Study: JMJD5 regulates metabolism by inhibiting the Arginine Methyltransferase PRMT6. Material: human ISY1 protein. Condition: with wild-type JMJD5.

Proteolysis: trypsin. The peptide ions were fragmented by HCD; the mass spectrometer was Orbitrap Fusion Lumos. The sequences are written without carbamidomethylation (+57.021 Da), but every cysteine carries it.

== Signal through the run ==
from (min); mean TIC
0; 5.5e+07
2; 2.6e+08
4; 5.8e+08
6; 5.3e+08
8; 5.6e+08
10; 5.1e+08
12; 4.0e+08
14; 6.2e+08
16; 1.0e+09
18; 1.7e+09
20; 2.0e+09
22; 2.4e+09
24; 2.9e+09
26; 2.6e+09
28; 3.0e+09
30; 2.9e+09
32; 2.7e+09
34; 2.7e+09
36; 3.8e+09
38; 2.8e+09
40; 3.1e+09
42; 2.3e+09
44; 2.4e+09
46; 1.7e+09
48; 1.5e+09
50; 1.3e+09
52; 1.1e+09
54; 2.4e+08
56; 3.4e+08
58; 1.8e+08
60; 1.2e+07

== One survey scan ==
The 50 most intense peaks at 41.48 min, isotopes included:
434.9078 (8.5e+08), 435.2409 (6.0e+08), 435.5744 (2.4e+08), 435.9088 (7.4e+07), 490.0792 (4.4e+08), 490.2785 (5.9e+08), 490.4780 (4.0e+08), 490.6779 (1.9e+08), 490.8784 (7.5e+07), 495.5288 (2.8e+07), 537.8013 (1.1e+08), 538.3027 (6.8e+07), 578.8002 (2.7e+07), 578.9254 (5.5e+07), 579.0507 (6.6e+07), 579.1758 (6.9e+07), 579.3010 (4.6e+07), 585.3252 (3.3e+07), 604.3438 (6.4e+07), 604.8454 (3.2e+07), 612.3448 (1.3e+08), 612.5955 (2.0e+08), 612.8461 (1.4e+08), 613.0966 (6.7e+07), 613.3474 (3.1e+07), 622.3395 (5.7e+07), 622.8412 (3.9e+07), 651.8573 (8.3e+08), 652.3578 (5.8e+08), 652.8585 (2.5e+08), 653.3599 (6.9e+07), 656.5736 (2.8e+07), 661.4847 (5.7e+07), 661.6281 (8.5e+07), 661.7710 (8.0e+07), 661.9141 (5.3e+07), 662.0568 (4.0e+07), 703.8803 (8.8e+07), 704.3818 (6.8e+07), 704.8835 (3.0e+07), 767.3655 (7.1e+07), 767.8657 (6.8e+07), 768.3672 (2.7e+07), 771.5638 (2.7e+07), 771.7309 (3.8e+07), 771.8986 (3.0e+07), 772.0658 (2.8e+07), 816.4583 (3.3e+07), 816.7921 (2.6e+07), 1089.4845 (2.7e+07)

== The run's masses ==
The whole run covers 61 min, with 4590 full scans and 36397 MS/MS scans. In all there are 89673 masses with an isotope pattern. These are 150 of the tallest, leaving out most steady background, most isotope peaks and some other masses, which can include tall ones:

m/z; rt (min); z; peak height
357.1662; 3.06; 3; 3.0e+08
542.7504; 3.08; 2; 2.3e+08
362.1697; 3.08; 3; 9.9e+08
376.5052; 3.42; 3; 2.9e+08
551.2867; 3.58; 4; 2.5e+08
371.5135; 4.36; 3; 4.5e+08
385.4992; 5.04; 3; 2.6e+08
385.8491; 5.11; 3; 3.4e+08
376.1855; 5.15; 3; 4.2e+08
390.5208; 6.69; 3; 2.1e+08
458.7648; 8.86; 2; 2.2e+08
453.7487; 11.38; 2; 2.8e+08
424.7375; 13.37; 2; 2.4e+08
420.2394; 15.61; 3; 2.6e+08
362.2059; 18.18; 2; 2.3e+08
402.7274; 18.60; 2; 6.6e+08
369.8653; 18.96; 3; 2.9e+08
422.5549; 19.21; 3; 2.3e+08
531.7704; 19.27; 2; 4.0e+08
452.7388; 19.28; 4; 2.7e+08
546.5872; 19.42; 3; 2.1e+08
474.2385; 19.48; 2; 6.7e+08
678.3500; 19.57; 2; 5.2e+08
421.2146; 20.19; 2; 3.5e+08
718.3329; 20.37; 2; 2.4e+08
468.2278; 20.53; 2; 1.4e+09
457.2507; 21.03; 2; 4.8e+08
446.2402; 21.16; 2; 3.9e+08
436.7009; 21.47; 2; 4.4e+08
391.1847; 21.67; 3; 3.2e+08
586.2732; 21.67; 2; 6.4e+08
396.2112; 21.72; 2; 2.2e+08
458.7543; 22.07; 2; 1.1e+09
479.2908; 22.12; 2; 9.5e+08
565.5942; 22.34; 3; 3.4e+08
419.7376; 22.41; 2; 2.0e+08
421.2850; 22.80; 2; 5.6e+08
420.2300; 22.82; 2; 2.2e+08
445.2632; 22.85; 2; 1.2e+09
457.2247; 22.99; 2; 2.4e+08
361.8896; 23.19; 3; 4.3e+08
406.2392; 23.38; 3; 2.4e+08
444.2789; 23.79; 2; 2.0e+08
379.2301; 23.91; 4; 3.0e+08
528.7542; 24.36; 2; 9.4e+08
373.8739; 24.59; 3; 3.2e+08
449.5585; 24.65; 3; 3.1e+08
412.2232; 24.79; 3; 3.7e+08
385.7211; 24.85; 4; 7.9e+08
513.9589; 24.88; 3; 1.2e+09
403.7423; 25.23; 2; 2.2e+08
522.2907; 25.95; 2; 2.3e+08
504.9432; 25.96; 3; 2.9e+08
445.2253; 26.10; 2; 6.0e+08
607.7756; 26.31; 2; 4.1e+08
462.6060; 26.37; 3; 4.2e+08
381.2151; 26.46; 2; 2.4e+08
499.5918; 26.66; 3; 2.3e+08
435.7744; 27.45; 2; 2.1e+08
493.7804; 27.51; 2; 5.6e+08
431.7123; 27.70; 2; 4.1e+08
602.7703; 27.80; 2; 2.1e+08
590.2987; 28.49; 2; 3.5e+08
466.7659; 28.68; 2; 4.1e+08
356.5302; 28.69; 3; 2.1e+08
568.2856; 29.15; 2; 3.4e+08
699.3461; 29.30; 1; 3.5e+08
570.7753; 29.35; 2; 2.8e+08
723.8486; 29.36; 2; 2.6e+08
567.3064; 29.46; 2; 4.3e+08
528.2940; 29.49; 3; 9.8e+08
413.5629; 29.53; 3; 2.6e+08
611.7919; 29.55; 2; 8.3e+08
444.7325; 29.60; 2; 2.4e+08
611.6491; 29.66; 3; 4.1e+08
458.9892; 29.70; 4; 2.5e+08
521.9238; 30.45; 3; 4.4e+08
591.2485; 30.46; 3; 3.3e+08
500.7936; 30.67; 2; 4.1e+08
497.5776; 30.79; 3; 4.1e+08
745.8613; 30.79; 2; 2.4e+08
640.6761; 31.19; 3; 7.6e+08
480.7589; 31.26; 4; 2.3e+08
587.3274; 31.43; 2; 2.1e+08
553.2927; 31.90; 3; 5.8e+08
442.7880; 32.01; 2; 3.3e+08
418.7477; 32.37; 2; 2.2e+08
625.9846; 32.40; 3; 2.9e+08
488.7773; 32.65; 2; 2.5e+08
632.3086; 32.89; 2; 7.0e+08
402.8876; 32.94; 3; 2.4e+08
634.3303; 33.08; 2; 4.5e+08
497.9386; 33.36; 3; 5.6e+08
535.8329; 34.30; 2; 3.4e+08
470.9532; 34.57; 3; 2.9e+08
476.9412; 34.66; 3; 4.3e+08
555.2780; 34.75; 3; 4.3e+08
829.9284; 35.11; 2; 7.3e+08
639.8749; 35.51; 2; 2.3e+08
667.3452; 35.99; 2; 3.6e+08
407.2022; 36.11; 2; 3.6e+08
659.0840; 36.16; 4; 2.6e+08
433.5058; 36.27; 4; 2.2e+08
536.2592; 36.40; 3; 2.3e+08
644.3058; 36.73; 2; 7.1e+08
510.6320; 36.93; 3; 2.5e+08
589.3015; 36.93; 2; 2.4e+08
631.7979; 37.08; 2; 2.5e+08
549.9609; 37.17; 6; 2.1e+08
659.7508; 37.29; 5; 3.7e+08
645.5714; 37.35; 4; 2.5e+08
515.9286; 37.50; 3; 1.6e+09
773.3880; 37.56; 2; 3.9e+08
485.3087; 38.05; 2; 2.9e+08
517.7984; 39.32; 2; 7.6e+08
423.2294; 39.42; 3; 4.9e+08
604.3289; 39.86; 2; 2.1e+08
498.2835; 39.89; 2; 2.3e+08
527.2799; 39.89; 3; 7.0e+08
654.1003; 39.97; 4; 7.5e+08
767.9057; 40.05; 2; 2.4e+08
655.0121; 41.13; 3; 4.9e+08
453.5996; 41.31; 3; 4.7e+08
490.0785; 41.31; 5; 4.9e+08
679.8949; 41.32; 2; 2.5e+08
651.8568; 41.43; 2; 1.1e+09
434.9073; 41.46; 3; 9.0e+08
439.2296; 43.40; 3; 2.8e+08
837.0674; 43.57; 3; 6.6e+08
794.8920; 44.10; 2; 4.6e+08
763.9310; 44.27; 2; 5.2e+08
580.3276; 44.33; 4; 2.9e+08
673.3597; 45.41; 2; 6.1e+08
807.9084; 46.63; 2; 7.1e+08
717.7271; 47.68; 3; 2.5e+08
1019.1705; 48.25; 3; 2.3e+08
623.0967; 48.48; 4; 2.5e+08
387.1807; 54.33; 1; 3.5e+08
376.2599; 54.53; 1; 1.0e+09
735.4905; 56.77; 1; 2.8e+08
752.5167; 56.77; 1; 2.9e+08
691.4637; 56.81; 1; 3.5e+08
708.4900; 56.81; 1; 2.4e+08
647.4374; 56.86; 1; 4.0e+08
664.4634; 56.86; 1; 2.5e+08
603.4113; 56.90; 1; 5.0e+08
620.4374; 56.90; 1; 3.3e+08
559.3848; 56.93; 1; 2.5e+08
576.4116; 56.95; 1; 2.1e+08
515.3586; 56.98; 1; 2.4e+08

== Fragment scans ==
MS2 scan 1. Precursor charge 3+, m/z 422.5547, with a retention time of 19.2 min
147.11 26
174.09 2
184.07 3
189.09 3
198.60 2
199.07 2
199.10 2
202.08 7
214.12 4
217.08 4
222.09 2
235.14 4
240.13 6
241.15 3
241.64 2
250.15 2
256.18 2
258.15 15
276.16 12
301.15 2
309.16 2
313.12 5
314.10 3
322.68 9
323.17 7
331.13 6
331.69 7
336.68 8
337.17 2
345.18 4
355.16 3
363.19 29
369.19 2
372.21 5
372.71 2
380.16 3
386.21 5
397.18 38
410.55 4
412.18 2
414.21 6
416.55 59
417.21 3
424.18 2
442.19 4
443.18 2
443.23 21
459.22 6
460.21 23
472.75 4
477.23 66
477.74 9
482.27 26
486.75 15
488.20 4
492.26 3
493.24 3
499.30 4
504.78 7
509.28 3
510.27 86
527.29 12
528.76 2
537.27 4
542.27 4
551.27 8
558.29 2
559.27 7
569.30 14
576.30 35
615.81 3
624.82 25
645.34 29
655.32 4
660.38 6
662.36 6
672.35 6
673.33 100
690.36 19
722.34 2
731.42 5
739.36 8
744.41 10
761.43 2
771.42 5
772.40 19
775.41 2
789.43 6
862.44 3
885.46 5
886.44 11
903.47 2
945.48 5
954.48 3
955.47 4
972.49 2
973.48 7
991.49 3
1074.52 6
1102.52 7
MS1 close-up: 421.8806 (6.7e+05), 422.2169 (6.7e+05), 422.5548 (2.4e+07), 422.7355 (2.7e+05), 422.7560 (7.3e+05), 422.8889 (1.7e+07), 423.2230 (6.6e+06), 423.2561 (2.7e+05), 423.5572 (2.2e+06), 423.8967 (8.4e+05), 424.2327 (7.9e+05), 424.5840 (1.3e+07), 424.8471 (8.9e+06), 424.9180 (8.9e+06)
Best candidate: QERLYVNSEK
Certainty: 99%
What each peak is: 147.11 [y1], 174.09 [internal NS-CO], 184.07 [internal NS-H2O], 189.09 [internal SE-CO], 198.60 [b3-H2O(2+)], 199.07 [internal SE-H2O], 199.10 [b3-NH3(2+)], 202.08 [internal NS], 214.12 [internal VN], 217.08 [internal SE], 258.15 [y2-H2O], 276.16 [y2], 301.15 [internal VNS], 313.12 [internal NSE-H2O], 331.13 [internal NSE], 336.68 [b5-H2O(2+)], 345.18 [y3-H2O], 363.19 [y3], 386.21 [a3], 397.18 [b3-NH3], 414.21 [b3], 416.55 [parent-H2O(3+)], 443.23 [b7-H2O(2+)], 459.22 [y4-H2O], 460.21 [y4-NH3], 477.23 [y4], 486.75 [b8-H2O(2+)], 499.30 [a4], 504.78 [y8(2+)], 509.28 [b4-H2O], 510.27 [b4-NH3], 527.29 [b4], 551.27 [b9-H2O(2+)], 558.29 [y5-H2O], 559.27 [y5-NH3], 569.30 [y9(2+)], 576.30 [y5], 662.36 [a5], 672.35 [b5-H2O], 673.33 [b5-NH3], 690.36 [b5], 722.34 [y6-NH3], 739.36 [y6], 761.43 [a6], 771.42 [b6-H2O], 772.40 [b6-NH3], 789.43 [b6], 885.46 [b7-H2O], 886.44 [b7-NH3], 903.47 [b7], 972.49 [b8-H2O], 973.48 [b8-NH3], 1102.52 [b9-NH3]

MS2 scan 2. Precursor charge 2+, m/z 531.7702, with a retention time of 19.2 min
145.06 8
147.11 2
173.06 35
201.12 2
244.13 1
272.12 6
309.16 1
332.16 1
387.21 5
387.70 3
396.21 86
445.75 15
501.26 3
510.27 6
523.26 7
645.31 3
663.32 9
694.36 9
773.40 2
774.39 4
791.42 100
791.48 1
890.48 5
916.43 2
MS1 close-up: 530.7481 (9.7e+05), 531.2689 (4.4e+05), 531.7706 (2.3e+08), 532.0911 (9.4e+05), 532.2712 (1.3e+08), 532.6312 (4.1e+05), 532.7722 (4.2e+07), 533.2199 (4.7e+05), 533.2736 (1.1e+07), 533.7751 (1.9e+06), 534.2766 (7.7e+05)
Best candidate: (+43.01)-EVPGNRGYK
Certainty: 90%
What each peak is: 145.06 [a1], 147.11 [y1], 173.06 [b1], 244.13 [a2], 272.12 [b2], 387.70 [y7-NH3(2+)], 396.21 [y7(2+)], 445.75 [y8(2+)], 523.26 [parent-NH3(2+)], 645.31 [internal PGNRGY], 694.36 [y6], 774.39 [y7-NH3], 791.42 [y7], 890.48 [y8], 916.43 [b8]

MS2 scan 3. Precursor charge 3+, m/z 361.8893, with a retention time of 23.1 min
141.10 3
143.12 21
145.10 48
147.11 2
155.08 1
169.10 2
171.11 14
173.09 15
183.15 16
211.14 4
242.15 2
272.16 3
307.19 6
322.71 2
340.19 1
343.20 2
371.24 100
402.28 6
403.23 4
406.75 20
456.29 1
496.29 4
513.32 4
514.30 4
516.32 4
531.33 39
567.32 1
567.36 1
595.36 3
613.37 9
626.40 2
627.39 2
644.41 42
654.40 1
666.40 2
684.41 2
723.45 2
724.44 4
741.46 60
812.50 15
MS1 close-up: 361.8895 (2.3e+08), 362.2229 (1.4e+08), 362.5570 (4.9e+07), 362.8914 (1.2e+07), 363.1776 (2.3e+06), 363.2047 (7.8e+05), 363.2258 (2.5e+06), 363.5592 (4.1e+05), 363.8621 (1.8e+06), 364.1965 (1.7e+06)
Best candidate: TAVAPIERVK
Certainty: 99%
What each peak is: 141.10 [internal AP-CO], 143.12 [internal AV-CO], 145.10 [a2], 147.11 [y1], 155.08 [b2-H2O], 169.10 [internal AP], 171.11 [internal AV], 173.09 [b2], 183.15 [internal PI-CO], 211.14 [internal PI], 242.15 [internal AVA], 272.16 [b3], 322.71 [y5(2+)], 340.19 [internal PIE], 343.20 [b4], 371.24 [y6(2+)], 402.28 [y3], 406.75 [y7(2+)], 456.29 [y8(2+)], 496.29 [internal PIER], 513.32 [y4-H2O], 514.30 [y4-NH3], 531.33 [y4], 595.36 [internal PIERV], 626.40 [y5-H2O], 627.39 [y5-NH3], 644.41 [y5], 723.45 [y6-H2O], 724.44 [y6-NH3], 741.46 [y6], 812.50 [y7]

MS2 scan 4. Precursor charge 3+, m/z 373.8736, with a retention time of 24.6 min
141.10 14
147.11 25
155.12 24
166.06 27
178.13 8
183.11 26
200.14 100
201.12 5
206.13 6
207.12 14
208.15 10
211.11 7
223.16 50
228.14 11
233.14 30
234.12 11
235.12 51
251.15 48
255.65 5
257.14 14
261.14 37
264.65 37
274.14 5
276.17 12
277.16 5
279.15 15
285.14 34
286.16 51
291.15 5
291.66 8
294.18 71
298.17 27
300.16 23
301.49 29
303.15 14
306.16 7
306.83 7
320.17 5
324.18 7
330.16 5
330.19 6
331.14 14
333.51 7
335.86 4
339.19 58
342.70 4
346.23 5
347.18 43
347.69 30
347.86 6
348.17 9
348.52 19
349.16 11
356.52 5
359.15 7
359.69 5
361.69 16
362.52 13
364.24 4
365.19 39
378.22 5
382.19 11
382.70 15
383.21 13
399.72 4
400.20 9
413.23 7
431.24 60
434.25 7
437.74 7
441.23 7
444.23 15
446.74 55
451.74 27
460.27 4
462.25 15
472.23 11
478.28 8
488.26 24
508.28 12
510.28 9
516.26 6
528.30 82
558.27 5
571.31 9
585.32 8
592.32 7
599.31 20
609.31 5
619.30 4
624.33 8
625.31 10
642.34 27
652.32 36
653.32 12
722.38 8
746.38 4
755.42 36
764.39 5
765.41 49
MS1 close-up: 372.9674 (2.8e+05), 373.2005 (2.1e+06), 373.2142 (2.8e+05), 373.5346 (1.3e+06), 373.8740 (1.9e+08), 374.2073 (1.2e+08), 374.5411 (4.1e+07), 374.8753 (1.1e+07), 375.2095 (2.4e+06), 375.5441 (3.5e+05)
Best candidate: NIHINPHFK
Certainty: 99%
What each peak is: 147.11 [y1], 200.14 [a2], 211.11 [b2-NH3], 228.14 [b2], 264.65 [y4(2+)], 276.17 [y2-H2O], 277.16 [y2-NH3], 294.18 [y2], 298.17 [y7(3+)], 335.86 [y8(3+)], 347.18 [b3-H2O], 348.17 [b3-NH3], 349.16 [internal NPH], 364.24 [internal IHI], 365.19 [b3], 378.22 [y6(2+)], 382.19 [internal PHF], 413.23 [y3-H2O], 431.24 [y3], 446.74 [y7(2+)], 460.27 [b4-H2O], 462.25 [internal HINP], 478.28 [b4], 510.28 [y4-H2O], 528.30 [y4], 592.32 [b5], 625.31 [y5-NH3], 642.34 [y5], 755.42 [y6]

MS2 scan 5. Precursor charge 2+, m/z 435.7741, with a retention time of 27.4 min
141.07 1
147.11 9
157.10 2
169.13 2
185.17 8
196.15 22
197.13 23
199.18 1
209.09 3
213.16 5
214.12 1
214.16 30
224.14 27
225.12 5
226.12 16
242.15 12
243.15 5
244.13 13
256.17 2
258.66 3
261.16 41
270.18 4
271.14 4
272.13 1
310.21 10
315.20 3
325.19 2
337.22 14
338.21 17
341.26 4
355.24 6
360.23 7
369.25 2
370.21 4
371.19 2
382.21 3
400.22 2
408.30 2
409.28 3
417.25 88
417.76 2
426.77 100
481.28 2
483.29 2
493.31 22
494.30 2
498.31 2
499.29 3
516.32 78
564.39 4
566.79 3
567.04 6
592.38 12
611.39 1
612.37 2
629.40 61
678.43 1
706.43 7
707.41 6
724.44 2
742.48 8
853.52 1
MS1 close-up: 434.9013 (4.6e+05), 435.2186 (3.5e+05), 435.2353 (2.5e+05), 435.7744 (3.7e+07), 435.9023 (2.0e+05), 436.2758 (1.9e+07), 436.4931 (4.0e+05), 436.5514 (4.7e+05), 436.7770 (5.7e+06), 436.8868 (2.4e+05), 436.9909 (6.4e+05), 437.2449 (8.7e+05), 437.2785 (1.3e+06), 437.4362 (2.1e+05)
Best candidate: QLIVGVNK
Certainty: 99%
What each peak is: 147.11 [y1], 157.10 [internal VG], 185.17 [internal IV-CO], 213.16 [internal IV], 214.12 [internal VN], 214.16 [a2], 224.14 [b2-H2O], 225.12 [b2-NH3], 242.15 [b2], 243.15 [y2-H2O], 244.13 [y2-NH3], 256.17 [internal VGV], 258.66 [y5(2+)], 261.16 [y2], 270.18 [internal IVG], 271.14 [internal GVN], 315.20 [y6(2+)], 337.22 [b3-H2O], 338.21 [b3-NH3], 355.24 [b3], 360.23 [y3], 369.25 [internal IVGV], 370.21 [internal VGVN], 400.22 [y4-NH3], 417.25 [y4], 426.77 [parent-H2O(2+)], 493.31 [b5-H2O], 494.30 [b5-NH3], 499.29 [y5-NH3], 516.32 [y5], 592.38 [b6-H2O], 612.37 [y6-NH3], 629.40 [y6], 706.43 [b7-H2O], 707.41 [b7-NH3], 724.44 [b7], 742.48 [y7]

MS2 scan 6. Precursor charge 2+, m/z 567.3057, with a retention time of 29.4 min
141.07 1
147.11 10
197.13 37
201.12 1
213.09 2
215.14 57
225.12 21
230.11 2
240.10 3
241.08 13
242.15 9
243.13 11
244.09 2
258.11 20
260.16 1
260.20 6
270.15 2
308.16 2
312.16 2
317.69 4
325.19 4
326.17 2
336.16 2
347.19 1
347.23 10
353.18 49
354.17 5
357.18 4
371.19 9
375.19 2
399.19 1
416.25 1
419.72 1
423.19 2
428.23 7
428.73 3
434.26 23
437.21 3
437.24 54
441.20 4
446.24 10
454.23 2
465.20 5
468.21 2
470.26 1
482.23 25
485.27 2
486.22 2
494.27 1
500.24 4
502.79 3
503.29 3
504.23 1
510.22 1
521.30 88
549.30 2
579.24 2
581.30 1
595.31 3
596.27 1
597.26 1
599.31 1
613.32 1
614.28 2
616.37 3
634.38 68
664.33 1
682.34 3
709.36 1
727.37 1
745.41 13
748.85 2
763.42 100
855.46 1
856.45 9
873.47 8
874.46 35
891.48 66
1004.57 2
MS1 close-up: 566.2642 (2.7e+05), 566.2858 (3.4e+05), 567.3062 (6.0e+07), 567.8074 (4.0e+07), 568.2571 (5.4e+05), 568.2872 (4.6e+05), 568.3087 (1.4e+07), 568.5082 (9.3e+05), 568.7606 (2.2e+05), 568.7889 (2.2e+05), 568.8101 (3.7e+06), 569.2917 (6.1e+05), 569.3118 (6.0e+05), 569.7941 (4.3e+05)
Best candidate: ELQELSSSIK
Certainty: 99%
What each peak is: 147.11 [y1], 201.12 [internal LS], 215.14 [a2], 225.12 [b2-H2O], 230.11 [internal QE-CO], 240.10 [internal QE-H2O], 242.15 [internal LQ], 243.13 [b2], 258.11 [internal QE], 260.20 [y2], 317.69 [y6(2+)], 347.23 [y3], 353.18 [b3-H2O], 354.17 [b3-NH3], 371.19 [b3], 375.19 [internal LSSS], 416.25 [y4-H2O], 434.26 [y4], 437.24 [y8-H2O(2+)], 446.24 [y8(2+)], 482.23 [b4-H2O], 494.27 [y9-NH3(2+)], 500.24 [b4], 502.79 [y9(2+)], 503.29 [y5-H2O], 521.30 [y5], 595.31 [b5-H2O], 613.32 [b5], 616.37 [y6-H2O], 634.38 [y6], 682.34 [b6-H2O], 745.41 [y7-H2O], 763.42 [y7], 873.47 [y8-H2O], 874.46 [y8-NH3], 891.48 [y8], 1004.57 [y9]

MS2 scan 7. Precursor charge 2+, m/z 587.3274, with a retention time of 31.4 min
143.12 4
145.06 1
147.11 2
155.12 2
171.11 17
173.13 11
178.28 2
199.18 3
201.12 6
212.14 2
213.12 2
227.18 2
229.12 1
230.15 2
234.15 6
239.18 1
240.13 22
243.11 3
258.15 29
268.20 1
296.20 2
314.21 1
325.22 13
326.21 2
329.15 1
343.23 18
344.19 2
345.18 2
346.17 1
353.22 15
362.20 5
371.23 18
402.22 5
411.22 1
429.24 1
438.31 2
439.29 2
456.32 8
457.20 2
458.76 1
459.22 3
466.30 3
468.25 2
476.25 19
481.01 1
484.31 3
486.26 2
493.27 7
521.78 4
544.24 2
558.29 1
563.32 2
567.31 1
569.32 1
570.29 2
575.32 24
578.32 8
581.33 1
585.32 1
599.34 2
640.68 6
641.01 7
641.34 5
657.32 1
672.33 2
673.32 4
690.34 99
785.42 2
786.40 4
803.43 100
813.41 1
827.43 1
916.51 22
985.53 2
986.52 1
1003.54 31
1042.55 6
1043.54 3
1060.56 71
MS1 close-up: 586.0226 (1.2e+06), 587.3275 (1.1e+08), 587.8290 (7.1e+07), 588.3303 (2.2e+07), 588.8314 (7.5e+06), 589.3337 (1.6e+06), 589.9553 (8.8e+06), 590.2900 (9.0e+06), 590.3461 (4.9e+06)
Best candidate: IGSLIDVNQSK
Certainty: 99%
What each peak is: 143.12 [a2], 145.06 [internal GS], 147.11 [y1], 171.11 [b2], 173.13 [internal SL-CO], 199.18 [internal LI-CO], 201.12 [internal SL], 227.18 [internal LI], 229.12 [internal ID], 230.15 [a3], 234.15 [y2], 240.13 [b3-H2O], 243.11 [internal NQ], 258.15 [b3], 296.20 [internal SLI-H2O], 314.21 [internal SLI], 329.15 [internal DVN], 343.23 [a4], 344.19 [y3-H2O], 345.18 [y3-NH3], 353.22 [b4-H2O], 362.20 [y3], 371.23 [b4], 402.22 [y7(2+)], 429.24 [internal SLID], 456.32 [a5], 457.20 [internal DVNQ], 458.76 [y8(2+)], 459.22 [y4-NH3], 466.30 [b5-H2O], 476.25 [y4], 484.31 [b5], 493.27 [y9-H2O(2+)], 521.78 [y10-H2O(2+)], 558.29 [y5-NH3], 575.32 [y5], 578.32 [parent-H2O(2+)], 581.33 [b6-H2O], 599.34 [b6], 672.33 [y6-H2O], 673.32 [y6-NH3], 690.34 [y6], 785.42 [y7-H2O], 786.40 [y7-NH3], 803.43 [y7], 916.51 [y8], 985.53 [y9-H2O], 986.52 [y9-NH3], 1003.54 [y9], 1042.55 [y10-H2O], 1043.54 [y10-NH3], 1060.56 [y10]

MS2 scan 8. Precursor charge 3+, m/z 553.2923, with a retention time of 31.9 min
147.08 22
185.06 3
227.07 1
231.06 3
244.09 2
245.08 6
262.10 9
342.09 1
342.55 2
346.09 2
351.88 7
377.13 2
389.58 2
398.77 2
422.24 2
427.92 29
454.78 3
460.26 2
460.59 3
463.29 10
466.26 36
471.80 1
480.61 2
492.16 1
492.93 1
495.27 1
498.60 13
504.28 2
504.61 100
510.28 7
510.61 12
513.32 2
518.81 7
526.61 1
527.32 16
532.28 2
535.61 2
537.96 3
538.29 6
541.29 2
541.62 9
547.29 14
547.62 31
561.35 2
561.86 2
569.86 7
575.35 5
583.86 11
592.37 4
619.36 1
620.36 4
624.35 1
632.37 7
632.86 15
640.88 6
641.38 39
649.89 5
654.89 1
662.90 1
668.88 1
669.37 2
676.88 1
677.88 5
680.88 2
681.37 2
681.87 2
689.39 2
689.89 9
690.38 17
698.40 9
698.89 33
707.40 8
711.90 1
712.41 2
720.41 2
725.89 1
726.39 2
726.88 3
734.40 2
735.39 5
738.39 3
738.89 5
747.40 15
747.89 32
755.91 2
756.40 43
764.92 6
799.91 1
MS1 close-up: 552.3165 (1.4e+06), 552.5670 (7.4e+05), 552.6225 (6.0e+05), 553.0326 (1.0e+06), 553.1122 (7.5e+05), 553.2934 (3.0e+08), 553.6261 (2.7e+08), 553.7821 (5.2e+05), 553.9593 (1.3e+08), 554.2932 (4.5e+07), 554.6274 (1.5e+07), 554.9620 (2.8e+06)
Best candidate: RRRTLLEQLDDDQ
Certainty: 99%
What each peak is: 147.08 [y1], 231.06 [internal DD], 244.09 [y2-H2O], 245.08 [y2-NH3], 262.10 [y2], 346.09 [internal DDD], 377.13 [y3], 398.77 [b6(2+)], 454.78 [b7-NH3(2+)], 463.29 [b7(2+)], 492.16 [y4], 518.81 [b8-NH3(2+)], 527.32 [b8(2+)], 547.29 [parent-H2O(3+)], 547.62 [parent-NH3(3+)], 575.35 [b9-NH3(2+)], 583.86 [b9(2+)], 632.37 [b10-H2O(2+)], 632.86 [b10-NH3(2+)], 641.38 [b10(2+)], 689.89 [b11-H2O(2+)], 690.38 [b11-NH3(2+)], 698.89 [b11(2+)], 747.40 [b12-H2O(2+)], 747.89 [b12-NH3(2+)], 756.40 [b12(2+)]

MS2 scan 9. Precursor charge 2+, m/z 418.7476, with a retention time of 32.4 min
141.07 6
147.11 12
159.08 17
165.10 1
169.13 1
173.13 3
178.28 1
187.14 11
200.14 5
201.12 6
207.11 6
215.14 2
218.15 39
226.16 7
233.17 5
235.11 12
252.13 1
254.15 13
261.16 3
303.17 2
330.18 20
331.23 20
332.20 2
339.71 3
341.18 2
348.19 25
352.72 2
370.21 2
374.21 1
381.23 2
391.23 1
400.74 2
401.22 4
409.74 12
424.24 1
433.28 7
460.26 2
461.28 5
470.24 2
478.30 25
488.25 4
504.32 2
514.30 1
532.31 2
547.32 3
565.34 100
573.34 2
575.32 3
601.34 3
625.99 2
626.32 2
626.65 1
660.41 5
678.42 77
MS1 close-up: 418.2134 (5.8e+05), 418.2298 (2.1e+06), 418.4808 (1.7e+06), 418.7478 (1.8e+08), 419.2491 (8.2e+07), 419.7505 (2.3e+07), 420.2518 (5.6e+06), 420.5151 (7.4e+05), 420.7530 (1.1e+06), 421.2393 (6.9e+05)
Best candidate: GTLSFIAK
Certainty: 99%
What each peak is: 141.07 [b2-H2O], 147.11 [y1], 159.08 [b2], 187.14 [internal TL-CO], 200.14 [y2-H2O], 201.12 [y2-NH3], 207.11 [internal SF-CO], 215.14 [internal TL], 218.15 [y2], 233.17 [internal FI-CO], 235.11 [internal SF], 254.15 [b3-H2O], 261.16 [internal FI], 330.18 [internal LSF-H2O], 331.23 [y3], 332.20 [internal FIA], 339.71 [y6(2+)], 341.18 [b4-H2O], 348.19 [internal LSF], 381.23 [y7-H2O(2+)], 409.74 [parent-H2O(2+)], 461.28 [y4-NH3], 478.30 [y4], 488.25 [b5-H2O], 547.32 [y5-H2O], 565.34 [y5], 601.34 [b6-H2O], 660.41 [y6-H2O], 678.42 [y6]

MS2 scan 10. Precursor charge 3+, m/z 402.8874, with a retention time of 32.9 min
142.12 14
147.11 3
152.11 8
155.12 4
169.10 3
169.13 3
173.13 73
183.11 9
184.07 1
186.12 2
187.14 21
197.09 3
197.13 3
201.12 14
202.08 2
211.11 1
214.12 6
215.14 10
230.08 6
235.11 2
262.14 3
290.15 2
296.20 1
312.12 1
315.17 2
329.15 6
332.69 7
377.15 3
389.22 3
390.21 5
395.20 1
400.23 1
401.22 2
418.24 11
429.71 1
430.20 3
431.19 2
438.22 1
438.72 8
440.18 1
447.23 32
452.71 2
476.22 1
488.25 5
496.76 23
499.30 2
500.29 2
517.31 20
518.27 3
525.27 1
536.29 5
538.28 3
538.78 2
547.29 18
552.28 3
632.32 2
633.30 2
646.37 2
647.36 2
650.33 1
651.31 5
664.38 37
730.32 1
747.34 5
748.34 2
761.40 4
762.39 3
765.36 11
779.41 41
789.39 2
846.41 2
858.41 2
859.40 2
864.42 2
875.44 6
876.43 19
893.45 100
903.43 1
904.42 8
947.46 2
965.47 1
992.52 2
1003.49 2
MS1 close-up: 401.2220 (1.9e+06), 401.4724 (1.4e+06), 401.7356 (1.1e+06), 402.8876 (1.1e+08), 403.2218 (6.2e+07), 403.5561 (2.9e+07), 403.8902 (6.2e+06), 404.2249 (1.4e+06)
Best candidate: LTVNDFVRDK
Certainty: 99%
What each peak is: 147.11 [y1], 173.13 [internal TV-CO], 183.11 [internal TV-H2O], 186.12 [internal VN-CO], 187.14 [a2], 197.13 [b2-H2O], 201.12 [internal TV], 202.08 [internal ND-CO], 214.12 [internal VN], 215.14 [b2], 230.08 [internal ND], 262.14 [y2], 296.20 [b3-H2O], 315.17 [internal TVN], 329.15 [internal VND], 332.69 [y5(2+)], 377.15 [internal NDF], 390.21 [y6(2+)], 400.23 [y3-H2O], 401.22 [y3-NH3], 418.24 [y3], 438.22 [y7-H2O(2+)], 438.72 [y7-NH3(2+)], 447.23 [y7(2+)], 476.22 [internal VNDF], 488.25 [y8-NH3(2+)], 496.76 [y8(2+)], 499.30 [y4-H2O], 500.29 [y4-NH3], 517.31 [y4], 518.27 [internal DFVR], 525.27 [b5-H2O], 538.28 [y9-H2O(2+)], 538.78 [y9-NH3(2+)], 547.29 [y9(2+)], 646.37 [y5-H2O], 647.36 [y5-NH3], 664.38 [y5], 761.40 [y6-H2O], 762.39 [y6-NH3], 779.41 [y6], 875.44 [y7-H2O], 876.43 [y7-NH3], 893.45 [y7], 992.52 [y8]

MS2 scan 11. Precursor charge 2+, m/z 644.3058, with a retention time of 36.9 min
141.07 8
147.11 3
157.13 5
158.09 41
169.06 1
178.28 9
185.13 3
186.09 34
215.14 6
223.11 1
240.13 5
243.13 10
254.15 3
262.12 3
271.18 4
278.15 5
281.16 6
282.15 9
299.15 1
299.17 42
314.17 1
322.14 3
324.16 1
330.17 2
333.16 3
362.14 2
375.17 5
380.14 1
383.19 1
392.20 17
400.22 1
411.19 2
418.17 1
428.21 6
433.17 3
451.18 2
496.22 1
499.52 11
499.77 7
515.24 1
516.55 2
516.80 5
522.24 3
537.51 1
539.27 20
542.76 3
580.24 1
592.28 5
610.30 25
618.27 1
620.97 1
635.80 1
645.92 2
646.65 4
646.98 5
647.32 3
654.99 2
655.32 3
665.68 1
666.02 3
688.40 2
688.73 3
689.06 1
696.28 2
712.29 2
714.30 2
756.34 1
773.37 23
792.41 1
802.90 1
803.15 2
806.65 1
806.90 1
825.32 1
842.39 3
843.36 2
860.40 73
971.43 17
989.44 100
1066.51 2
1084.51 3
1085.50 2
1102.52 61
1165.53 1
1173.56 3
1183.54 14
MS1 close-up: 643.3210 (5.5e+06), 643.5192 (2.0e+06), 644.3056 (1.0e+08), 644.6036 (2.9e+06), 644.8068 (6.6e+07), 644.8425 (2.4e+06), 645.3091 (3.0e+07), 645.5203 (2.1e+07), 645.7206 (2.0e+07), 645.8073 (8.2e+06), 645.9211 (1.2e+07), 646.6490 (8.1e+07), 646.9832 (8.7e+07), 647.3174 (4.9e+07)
Best candidate: NALESYAFNMK
Certainty: 99%
What each peak is: 147.11 [y1], 157.13 [internal AL-CO], 158.09 [a2], 169.06 [b2-NH3], 185.13 [internal AL], 186.09 [b2], 215.14 [internal LE-CO], 243.13 [internal LE], 262.12 [internal FN], 271.18 [a3], 278.15 [y2], 281.16 [b3-H2O], 282.15 [b3-NH3], 299.17 [b3], 314.17 [internal ALE], 322.14 [internal SYA], 330.17 [internal LES], 333.16 [internal AFN], 362.14 [internal ESY-H2O], 375.17 [y3-NH3], 380.14 [internal ESY], 392.20 [y3], 400.22 [a4], 411.19 [b4-NH3], 428.21 [b4], 451.18 [internal ESYA], 496.22 [internal YAFN], 515.24 [b5], 522.24 [y4-NH3], 539.27 [y4], 542.76 [y9-H2O(2+)], 610.30 [y5], 635.80 [parent-NH3(2+)], 756.34 [y6-NH3], 773.37 [y6], 842.39 [y7-H2O], 860.40 [y7], 971.43 [y8-H2O], 989.44 [y8], 1084.51 [y9-H2O], 1085.50 [y9-NH3], 1102.52 [y9], 1173.56 [y10]

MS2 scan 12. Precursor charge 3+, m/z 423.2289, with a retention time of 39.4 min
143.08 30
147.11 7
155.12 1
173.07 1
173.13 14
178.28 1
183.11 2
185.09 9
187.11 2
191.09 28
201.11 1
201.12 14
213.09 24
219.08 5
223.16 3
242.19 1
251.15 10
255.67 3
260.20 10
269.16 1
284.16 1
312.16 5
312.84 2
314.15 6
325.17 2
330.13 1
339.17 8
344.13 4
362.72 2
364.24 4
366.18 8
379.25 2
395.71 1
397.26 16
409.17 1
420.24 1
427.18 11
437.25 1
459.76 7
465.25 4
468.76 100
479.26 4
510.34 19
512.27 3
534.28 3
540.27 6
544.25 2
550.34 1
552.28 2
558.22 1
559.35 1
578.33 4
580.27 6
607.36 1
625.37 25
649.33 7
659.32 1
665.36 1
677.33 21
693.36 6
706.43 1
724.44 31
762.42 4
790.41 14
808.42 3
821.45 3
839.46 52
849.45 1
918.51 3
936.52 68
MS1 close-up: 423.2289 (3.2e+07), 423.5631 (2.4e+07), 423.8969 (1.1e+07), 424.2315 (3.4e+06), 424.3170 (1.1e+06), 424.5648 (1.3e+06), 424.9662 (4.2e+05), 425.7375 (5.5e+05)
Best candidate: ISMPDVDLHLK
Certainty: 50%
Runners-up: ISMPDVDLHIK - 50%
What each peak is (first sequence): 147.11 [y1], 173.13 [a2], 183.11 [b2-H2O], 185.09 [internal PD-CO], 191.09 [internal SM-CO], 201.12 [b2], 213.09 [internal PD], 219.08 [internal SM], 223.16 [internal LH-CO], 242.19 [y2-H2O], 251.15 [internal LH], 255.67 [y4(2+)], 260.20 [y2], 312.16 [internal PDV], 312.84 [y8(3+)], 314.15 [b3-H2O], 330.13 [internal DVD], 344.13 [internal MPD], 362.72 [y6(2+)], 364.24 [internal LHL], 366.18 [internal DLH], 379.25 [y3-H2O], 397.26 [y3], 420.24 [y7(2+)], 427.18 [internal PDVD], 459.76 [y8-H2O(2+)], 465.25 [internal VDLH], 468.76 [y8(2+)], 479.26 [internal DLHL], 510.34 [y4], 534.28 [y9(2+)], 540.27 [internal PDVDL], 544.25 [b5], 552.28 [b10-H2O(2+)], 607.36 [y5-H2O], 625.37 [y5], 677.33 [internal PDVDLH], 706.43 [y6-H2O], 724.44 [y6], 821.45 [y7-H2O], 839.46 [y7], 918.51 [y8-H2O], 936.52 [y8]

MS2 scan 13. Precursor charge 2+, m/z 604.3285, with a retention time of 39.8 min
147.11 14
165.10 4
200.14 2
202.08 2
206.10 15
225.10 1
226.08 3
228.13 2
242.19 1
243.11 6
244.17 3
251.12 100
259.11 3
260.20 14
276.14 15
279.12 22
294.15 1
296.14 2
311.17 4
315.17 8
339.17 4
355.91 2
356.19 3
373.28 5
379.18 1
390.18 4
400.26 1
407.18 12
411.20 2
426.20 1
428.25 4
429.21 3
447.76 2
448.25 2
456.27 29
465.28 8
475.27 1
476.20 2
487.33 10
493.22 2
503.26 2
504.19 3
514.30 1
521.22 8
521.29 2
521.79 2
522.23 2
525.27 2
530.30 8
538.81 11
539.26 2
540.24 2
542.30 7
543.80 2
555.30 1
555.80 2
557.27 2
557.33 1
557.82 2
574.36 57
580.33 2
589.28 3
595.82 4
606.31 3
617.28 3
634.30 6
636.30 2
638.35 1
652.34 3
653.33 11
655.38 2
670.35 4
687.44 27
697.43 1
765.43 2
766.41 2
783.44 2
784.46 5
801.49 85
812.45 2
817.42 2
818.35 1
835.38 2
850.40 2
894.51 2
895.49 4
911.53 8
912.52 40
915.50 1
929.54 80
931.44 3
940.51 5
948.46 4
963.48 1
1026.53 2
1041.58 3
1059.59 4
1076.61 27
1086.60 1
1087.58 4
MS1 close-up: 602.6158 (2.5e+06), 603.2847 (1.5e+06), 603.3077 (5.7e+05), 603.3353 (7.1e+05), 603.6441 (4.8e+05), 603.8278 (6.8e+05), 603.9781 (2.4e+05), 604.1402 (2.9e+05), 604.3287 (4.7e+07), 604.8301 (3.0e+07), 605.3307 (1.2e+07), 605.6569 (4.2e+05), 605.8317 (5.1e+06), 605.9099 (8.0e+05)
Best candidate: MFQNISNIIK
Certainty: 99%
What each peak is: 147.11 [y1], 200.14 [internal NI-CO], 202.08 [internal SN], 228.13 [internal NI], 242.19 [y2-H2O], 243.11 [internal QN], 251.12 [a2], 260.20 [y2], 276.14 [internal FQ], 279.12 [b2], 315.17 [internal NIS], 356.19 [internal QNI], 373.28 [y3], 379.18 [a3], 390.18 [internal FQN], 407.18 [b3], 428.25 [internal ISNI], 429.21 [internal NISN], 456.27 [y8-H2O(2+)], 465.28 [y8(2+)], 487.33 [y4], 493.22 [a4], 503.26 [internal FQNI], 504.19 [b4-NH3], 521.22 [b4], 530.30 [y9-NH3(2+)], 538.81 [y9(2+)], 557.33 [y5-NH3], 574.36 [y5], 595.82 [parent-NH3(2+)], 606.31 [a5], 617.28 [b5-NH3], 634.30 [b5], 687.44 [y6], 784.46 [y7-NH3], 801.49 [y7], 818.35 [b7-NH3], 835.38 [b7], 911.53 [y8-H2O], 912.52 [y8-NH3], 929.54 [y8], 931.44 [b8-NH3], 948.46 [b8], 1059.59 [y9-NH3], 1076.61 [y9]

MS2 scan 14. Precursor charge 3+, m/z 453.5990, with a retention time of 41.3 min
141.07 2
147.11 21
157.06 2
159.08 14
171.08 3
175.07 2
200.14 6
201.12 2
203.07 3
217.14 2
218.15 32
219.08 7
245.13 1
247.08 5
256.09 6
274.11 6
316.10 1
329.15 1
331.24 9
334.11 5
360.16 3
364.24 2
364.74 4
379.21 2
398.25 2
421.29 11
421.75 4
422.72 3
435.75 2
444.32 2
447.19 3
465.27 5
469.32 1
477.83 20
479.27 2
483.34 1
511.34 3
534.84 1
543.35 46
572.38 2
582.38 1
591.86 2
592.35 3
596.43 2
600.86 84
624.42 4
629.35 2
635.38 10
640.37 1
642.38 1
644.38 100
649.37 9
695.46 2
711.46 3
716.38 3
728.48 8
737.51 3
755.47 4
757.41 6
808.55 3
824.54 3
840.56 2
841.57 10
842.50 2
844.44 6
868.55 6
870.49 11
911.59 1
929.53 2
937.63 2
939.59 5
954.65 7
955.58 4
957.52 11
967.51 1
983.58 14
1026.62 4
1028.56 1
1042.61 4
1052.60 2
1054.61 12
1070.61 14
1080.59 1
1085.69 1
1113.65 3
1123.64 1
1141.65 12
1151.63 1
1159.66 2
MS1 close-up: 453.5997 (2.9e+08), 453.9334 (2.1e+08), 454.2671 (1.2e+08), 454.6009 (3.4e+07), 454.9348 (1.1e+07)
Best candidate: ASDMLIRQLLAK
Certainty: 99%
What each peak is: 141.07 [b2-H2O], 147.11 [y1], 159.08 [b2], 175.07 [internal SD-CO], 200.14 [y2-H2O], 201.12 [y2-NH3], 203.07 [internal SD], 217.14 [internal ML-CO], 218.15 [y2], 219.08 [internal DM-CO], 245.13 [internal ML], 247.08 [internal DM], 256.09 [b3-H2O], 274.11 [b3], 316.10 [internal SDM-H2O], 331.24 [y3], 334.11 [internal SDM], 360.16 [internal DML], 364.74 [y6(2+)], 398.25 [internal IRQ], 421.29 [y7(2+)], 444.32 [y4], 447.19 [internal SDML], 469.32 [y8-NH3(2+)], 477.83 [y8(2+)], 511.34 [internal LIRQ], 534.84 [y9-NH3(2+)], 543.35 [y9(2+)], 572.38 [y5], 591.86 [y10-H2O(2+)], 592.35 [y10-NH3(2+)], 600.86 [y10(2+)], 635.38 [y11-H2O(2+)], 644.38 [y11(2+)], 711.46 [y6-NH3], 728.48 [y6], 824.54 [y7-NH3], 841.57 [y7], 937.63 [y8-NH3], 954.65 [y8], 1028.56 [b9], 1085.69 [y9], 1113.65 [a10], 1123.64 [b10-H2O], 1141.65 [b10]

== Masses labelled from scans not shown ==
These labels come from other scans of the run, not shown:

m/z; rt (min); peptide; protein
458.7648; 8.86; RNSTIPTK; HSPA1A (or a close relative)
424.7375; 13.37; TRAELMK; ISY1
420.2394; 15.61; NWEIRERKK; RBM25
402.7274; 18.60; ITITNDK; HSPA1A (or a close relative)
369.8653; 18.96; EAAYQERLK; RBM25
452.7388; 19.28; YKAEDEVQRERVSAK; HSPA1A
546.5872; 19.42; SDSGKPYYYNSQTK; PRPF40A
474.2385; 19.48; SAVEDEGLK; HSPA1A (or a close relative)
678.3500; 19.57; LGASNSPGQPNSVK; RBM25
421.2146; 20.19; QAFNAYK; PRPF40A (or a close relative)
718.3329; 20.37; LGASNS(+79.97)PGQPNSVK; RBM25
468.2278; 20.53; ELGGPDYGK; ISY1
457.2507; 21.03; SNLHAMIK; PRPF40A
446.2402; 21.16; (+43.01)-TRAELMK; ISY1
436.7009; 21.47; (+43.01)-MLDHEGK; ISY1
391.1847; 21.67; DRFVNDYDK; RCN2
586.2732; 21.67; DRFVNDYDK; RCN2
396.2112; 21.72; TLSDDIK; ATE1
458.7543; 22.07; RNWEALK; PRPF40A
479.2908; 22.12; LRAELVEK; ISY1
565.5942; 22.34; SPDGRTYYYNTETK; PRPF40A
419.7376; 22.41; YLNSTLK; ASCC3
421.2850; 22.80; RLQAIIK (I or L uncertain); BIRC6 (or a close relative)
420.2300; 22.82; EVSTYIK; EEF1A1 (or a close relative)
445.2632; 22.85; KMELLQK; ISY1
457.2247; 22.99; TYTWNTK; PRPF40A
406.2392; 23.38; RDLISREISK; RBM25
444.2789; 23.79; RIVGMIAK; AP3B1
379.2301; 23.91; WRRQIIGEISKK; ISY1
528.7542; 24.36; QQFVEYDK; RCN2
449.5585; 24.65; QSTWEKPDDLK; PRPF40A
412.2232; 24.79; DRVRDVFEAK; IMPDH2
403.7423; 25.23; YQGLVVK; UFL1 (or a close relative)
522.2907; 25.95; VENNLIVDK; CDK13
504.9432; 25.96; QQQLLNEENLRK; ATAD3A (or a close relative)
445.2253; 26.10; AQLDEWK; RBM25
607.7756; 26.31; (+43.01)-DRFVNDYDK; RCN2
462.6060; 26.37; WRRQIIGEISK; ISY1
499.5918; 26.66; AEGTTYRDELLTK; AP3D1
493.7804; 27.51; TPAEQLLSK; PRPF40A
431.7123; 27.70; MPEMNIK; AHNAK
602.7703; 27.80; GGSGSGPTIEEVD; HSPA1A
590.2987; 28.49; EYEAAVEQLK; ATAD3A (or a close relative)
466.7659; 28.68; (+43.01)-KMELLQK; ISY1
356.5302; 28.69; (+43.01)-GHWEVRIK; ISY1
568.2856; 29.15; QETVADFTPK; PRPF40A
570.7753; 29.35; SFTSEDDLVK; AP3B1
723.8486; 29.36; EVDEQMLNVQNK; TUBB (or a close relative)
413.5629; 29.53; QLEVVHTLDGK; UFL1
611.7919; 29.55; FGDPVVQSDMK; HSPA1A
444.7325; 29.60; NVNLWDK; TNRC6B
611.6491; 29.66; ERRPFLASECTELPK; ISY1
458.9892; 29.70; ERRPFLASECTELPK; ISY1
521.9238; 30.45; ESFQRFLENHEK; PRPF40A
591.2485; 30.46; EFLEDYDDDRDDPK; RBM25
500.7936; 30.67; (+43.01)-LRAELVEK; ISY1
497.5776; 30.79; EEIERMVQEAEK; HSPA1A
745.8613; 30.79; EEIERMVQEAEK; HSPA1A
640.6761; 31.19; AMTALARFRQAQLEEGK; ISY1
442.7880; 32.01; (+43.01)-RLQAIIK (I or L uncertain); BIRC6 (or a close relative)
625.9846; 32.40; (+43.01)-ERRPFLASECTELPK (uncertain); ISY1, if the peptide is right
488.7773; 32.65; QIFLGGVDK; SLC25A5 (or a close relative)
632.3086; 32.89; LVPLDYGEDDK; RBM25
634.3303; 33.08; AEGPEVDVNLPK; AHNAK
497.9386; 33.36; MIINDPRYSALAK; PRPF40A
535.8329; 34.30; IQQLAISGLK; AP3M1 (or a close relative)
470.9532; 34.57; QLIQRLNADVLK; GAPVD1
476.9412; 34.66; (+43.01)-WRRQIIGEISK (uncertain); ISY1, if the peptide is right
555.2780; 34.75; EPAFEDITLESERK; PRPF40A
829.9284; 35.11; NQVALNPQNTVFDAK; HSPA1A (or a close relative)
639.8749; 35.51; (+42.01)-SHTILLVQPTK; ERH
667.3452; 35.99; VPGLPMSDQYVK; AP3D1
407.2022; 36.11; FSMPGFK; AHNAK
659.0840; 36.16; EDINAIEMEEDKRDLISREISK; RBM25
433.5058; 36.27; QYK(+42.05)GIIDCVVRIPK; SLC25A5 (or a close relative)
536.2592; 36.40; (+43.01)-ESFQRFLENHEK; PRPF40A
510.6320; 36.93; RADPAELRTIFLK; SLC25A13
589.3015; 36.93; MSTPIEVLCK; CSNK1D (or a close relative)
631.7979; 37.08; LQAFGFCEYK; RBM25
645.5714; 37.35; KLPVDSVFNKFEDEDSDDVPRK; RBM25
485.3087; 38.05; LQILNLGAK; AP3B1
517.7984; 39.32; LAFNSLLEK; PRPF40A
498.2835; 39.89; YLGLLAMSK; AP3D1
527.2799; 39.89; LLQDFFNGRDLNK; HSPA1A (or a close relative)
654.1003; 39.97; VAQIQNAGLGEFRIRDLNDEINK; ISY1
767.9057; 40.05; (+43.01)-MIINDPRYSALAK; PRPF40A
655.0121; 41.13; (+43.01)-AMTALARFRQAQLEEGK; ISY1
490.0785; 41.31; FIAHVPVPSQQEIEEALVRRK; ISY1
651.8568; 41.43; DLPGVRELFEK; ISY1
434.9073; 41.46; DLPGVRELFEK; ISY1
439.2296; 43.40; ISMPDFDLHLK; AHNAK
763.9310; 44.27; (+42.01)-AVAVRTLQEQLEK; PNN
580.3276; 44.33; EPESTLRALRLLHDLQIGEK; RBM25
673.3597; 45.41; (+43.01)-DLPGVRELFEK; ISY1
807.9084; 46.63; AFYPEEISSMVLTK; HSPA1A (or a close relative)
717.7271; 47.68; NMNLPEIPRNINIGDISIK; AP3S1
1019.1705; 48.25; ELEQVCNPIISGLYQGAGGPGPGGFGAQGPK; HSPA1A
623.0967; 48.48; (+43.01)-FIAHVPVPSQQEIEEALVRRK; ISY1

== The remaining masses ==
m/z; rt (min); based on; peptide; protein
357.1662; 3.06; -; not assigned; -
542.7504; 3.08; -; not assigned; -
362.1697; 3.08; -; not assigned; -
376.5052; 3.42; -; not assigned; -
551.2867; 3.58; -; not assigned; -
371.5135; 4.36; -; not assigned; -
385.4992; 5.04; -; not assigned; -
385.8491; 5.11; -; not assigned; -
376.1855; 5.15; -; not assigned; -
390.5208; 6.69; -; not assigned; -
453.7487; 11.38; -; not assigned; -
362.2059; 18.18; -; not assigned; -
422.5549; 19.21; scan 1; QERLYVNSEK; GAPVD1
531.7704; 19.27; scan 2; (+43.01)-EVPGNRGYK; ISY1
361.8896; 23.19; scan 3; TAVAPIERVK; SLC25A5 (or a close relative)
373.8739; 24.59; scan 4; NIHINPHFK; RBM33
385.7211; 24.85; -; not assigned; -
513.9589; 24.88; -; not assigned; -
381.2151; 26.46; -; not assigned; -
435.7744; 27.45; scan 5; QLIVGVNK; EEF1A1 (or a close relative)
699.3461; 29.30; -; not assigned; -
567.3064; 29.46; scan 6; ELQELSSSIK; UFL1
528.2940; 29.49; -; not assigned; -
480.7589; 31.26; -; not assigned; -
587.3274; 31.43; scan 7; IGSLIDVNQSK; MAGOH (or a close relative)
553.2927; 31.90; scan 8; RRRTLLEQLDDDQ; PRPF40A
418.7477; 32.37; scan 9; GTLSFIAK; AP3D1
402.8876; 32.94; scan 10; LTVNDFVRDK; SLC25A13 (or a close relative)
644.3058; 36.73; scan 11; NALESYAFNMK; HSPA1A (or a close relative)
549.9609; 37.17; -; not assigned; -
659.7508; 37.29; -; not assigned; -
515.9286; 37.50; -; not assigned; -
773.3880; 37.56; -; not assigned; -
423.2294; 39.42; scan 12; ISMPDVDLHLK (I or L uncertain); AHNAK
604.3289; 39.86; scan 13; MFQNISNIIK; GPRASP2
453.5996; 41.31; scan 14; ASDMLIRQLLAK; RBM25
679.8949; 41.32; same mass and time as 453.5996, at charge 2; ASDMLIRQLLAK; RBM25
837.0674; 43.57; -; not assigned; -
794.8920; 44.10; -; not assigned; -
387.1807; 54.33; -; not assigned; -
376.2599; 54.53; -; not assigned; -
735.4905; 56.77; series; likely an ethoxylated polymer, one of a series with steps of C2H4O; -
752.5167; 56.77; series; likely an ethoxylated polymer, one of a series with steps of C2H4O; -
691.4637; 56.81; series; likely an ethoxylated polymer, one of a series with steps of C2H4O; -
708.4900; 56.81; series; likely an ethoxylated polymer, one of a series with steps of C2H4O; -
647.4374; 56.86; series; likely an ethoxylated polymer, one of a series with steps of C2H4O; -
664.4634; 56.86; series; likely an ethoxylated polymer, one of a series with steps of C2H4O; -
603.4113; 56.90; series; likely an ethoxylated polymer, one of a series with steps of C2H4O; -
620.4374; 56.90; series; likely an ethoxylated polymer, one of a series with steps of C2H4O; -
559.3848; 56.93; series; likely an ethoxylated polymer, one of a series with steps of C2H4O; -
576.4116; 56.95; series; likely an ethoxylated polymer, one of a series with steps of C2H4O; -
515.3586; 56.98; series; likely an ethoxylated polymer, one of a series with steps of C2H4O; -

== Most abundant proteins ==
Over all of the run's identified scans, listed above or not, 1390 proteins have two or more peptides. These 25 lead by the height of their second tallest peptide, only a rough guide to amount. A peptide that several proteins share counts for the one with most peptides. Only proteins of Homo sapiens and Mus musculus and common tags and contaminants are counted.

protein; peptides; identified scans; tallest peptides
Pre-mRNA-splicing factor ISY1 homolog (ISY1, Q9ULR0); 30; 256; 1.4e+09 1.2e+09 1.1e+09
Pre-mRNA-processing factor 40 homolog A (PRPF40A, O75400); 50; 201; 1.1e+09 7.6e+08 5.8e+08
Heat shock 70 kDa protein 1A (HSPA1A, P0DMV8); 38; 251; 8.3e+08 7.3e+08 7.1e+08
Reticulocalbin-2 (RCN2, Q14257); 13; 108; 9.4e+08 6.4e+08 2.0e+08
RNA-binding protein 25 (RBM25, P49756); 51; 210; 7.0e+08 6.0e+08 5.2e+08
Neuroblast differentiation-associated protein AHNAK (AHNAK, Q09666); 291; 440; 4.9e+08 4.5e+08 4.1e+08
ADP/ATP translocase 2 (SLC25A5, P05141); 16; 100; 4.3e+08 3.5e+08 2.5e+08
ATPase family AAA domain-containing protein 3A (ATAD3A, Q9NVI7); 19; 48; 3.5e+08 2.9e+08 1.7e+08
AP-3 complex subunit beta-1 (AP3B1, O00203); 39; 99; 2.9e+08 2.8e+08 2.0e+08
E3 UFM1-protein ligase 1 (UFL1, O94874); 34; 80; 4.3e+08 2.6e+08 2.2e+08
Electrogenic aspartate/glutamate antiporter SLC25A13, mitochondrial (SLC25A13, Q9UJS0); 23; 46; 2.5e+08 2.4e+08 1.4e+08
AP-3 complex subunit delta-1 (AP3D1, O14617); 45; 100; 3.6e+08 2.3e+08 2.3e+08
GTPase-activating protein and VPS9 domain-containing protein 1 (GAPVD1, Q14C86); 35; 72; 2.9e+08 2.3e+08 2.2e+08
Arginyl-tRNA--protein transferase 1 (ATE1, O95260); 24; 59; 3.3e+08 2.2e+08 1.8e+08
Elongation factor 1-alpha 1 (EEF1A1, P68104) (or a close relative); 19; 43; 2.2e+08 2.1e+08 1.9e+08
Tubulin alpha-1B chain (TUBA1B, P68363) (or a close relative); 16; 64; 3.3e+08 2.0e+08 1.8e+08
Tubulin beta chain (TUBB, P07437); 12; 37; 2.6e+08 2.0e+08 1.4e+08
Cyclin-dependent kinase 13 (CDK13, Q14004); 59; 134; 2.3e+08 1.9e+08 1.6e+08
AP-3 complex subunit sigma-1 (AP3S1, Q92572); 9; 19; 2.5e+08 1.9e+08 7.8e+07
Trinucleotide repeat-containing gene 6B protein (TNRC6B, Q9UPQ9); 63; 124; 2.4e+08 1.8e+08 1.4e+08
Heat shock cognate 71 kDa protein (HSPA8, P11142); 28; 104; 2.0e+08 1.8e+08 1.5e+08
G-protein coupled receptor-associated sorting protein 2 (GPRASP2, Q96D09); 26; 60; 2.1e+08 1.8e+08 1.6e+08
RNA-binding protein 33 (RBM33, Q96EV2); 25; 57; 3.2e+08 1.8e+08 1.7e+08
Eukaryotic translation initiation factor 4B (EIF4B, P23588); 23; 62; 1.9e+08 1.7e+08 1.5e+08
Ribosome quality control complex subunit TCF25 (TCF25, Q9BQ70); 17; 38; 1.7e+08 1.7e+08 9.8e+07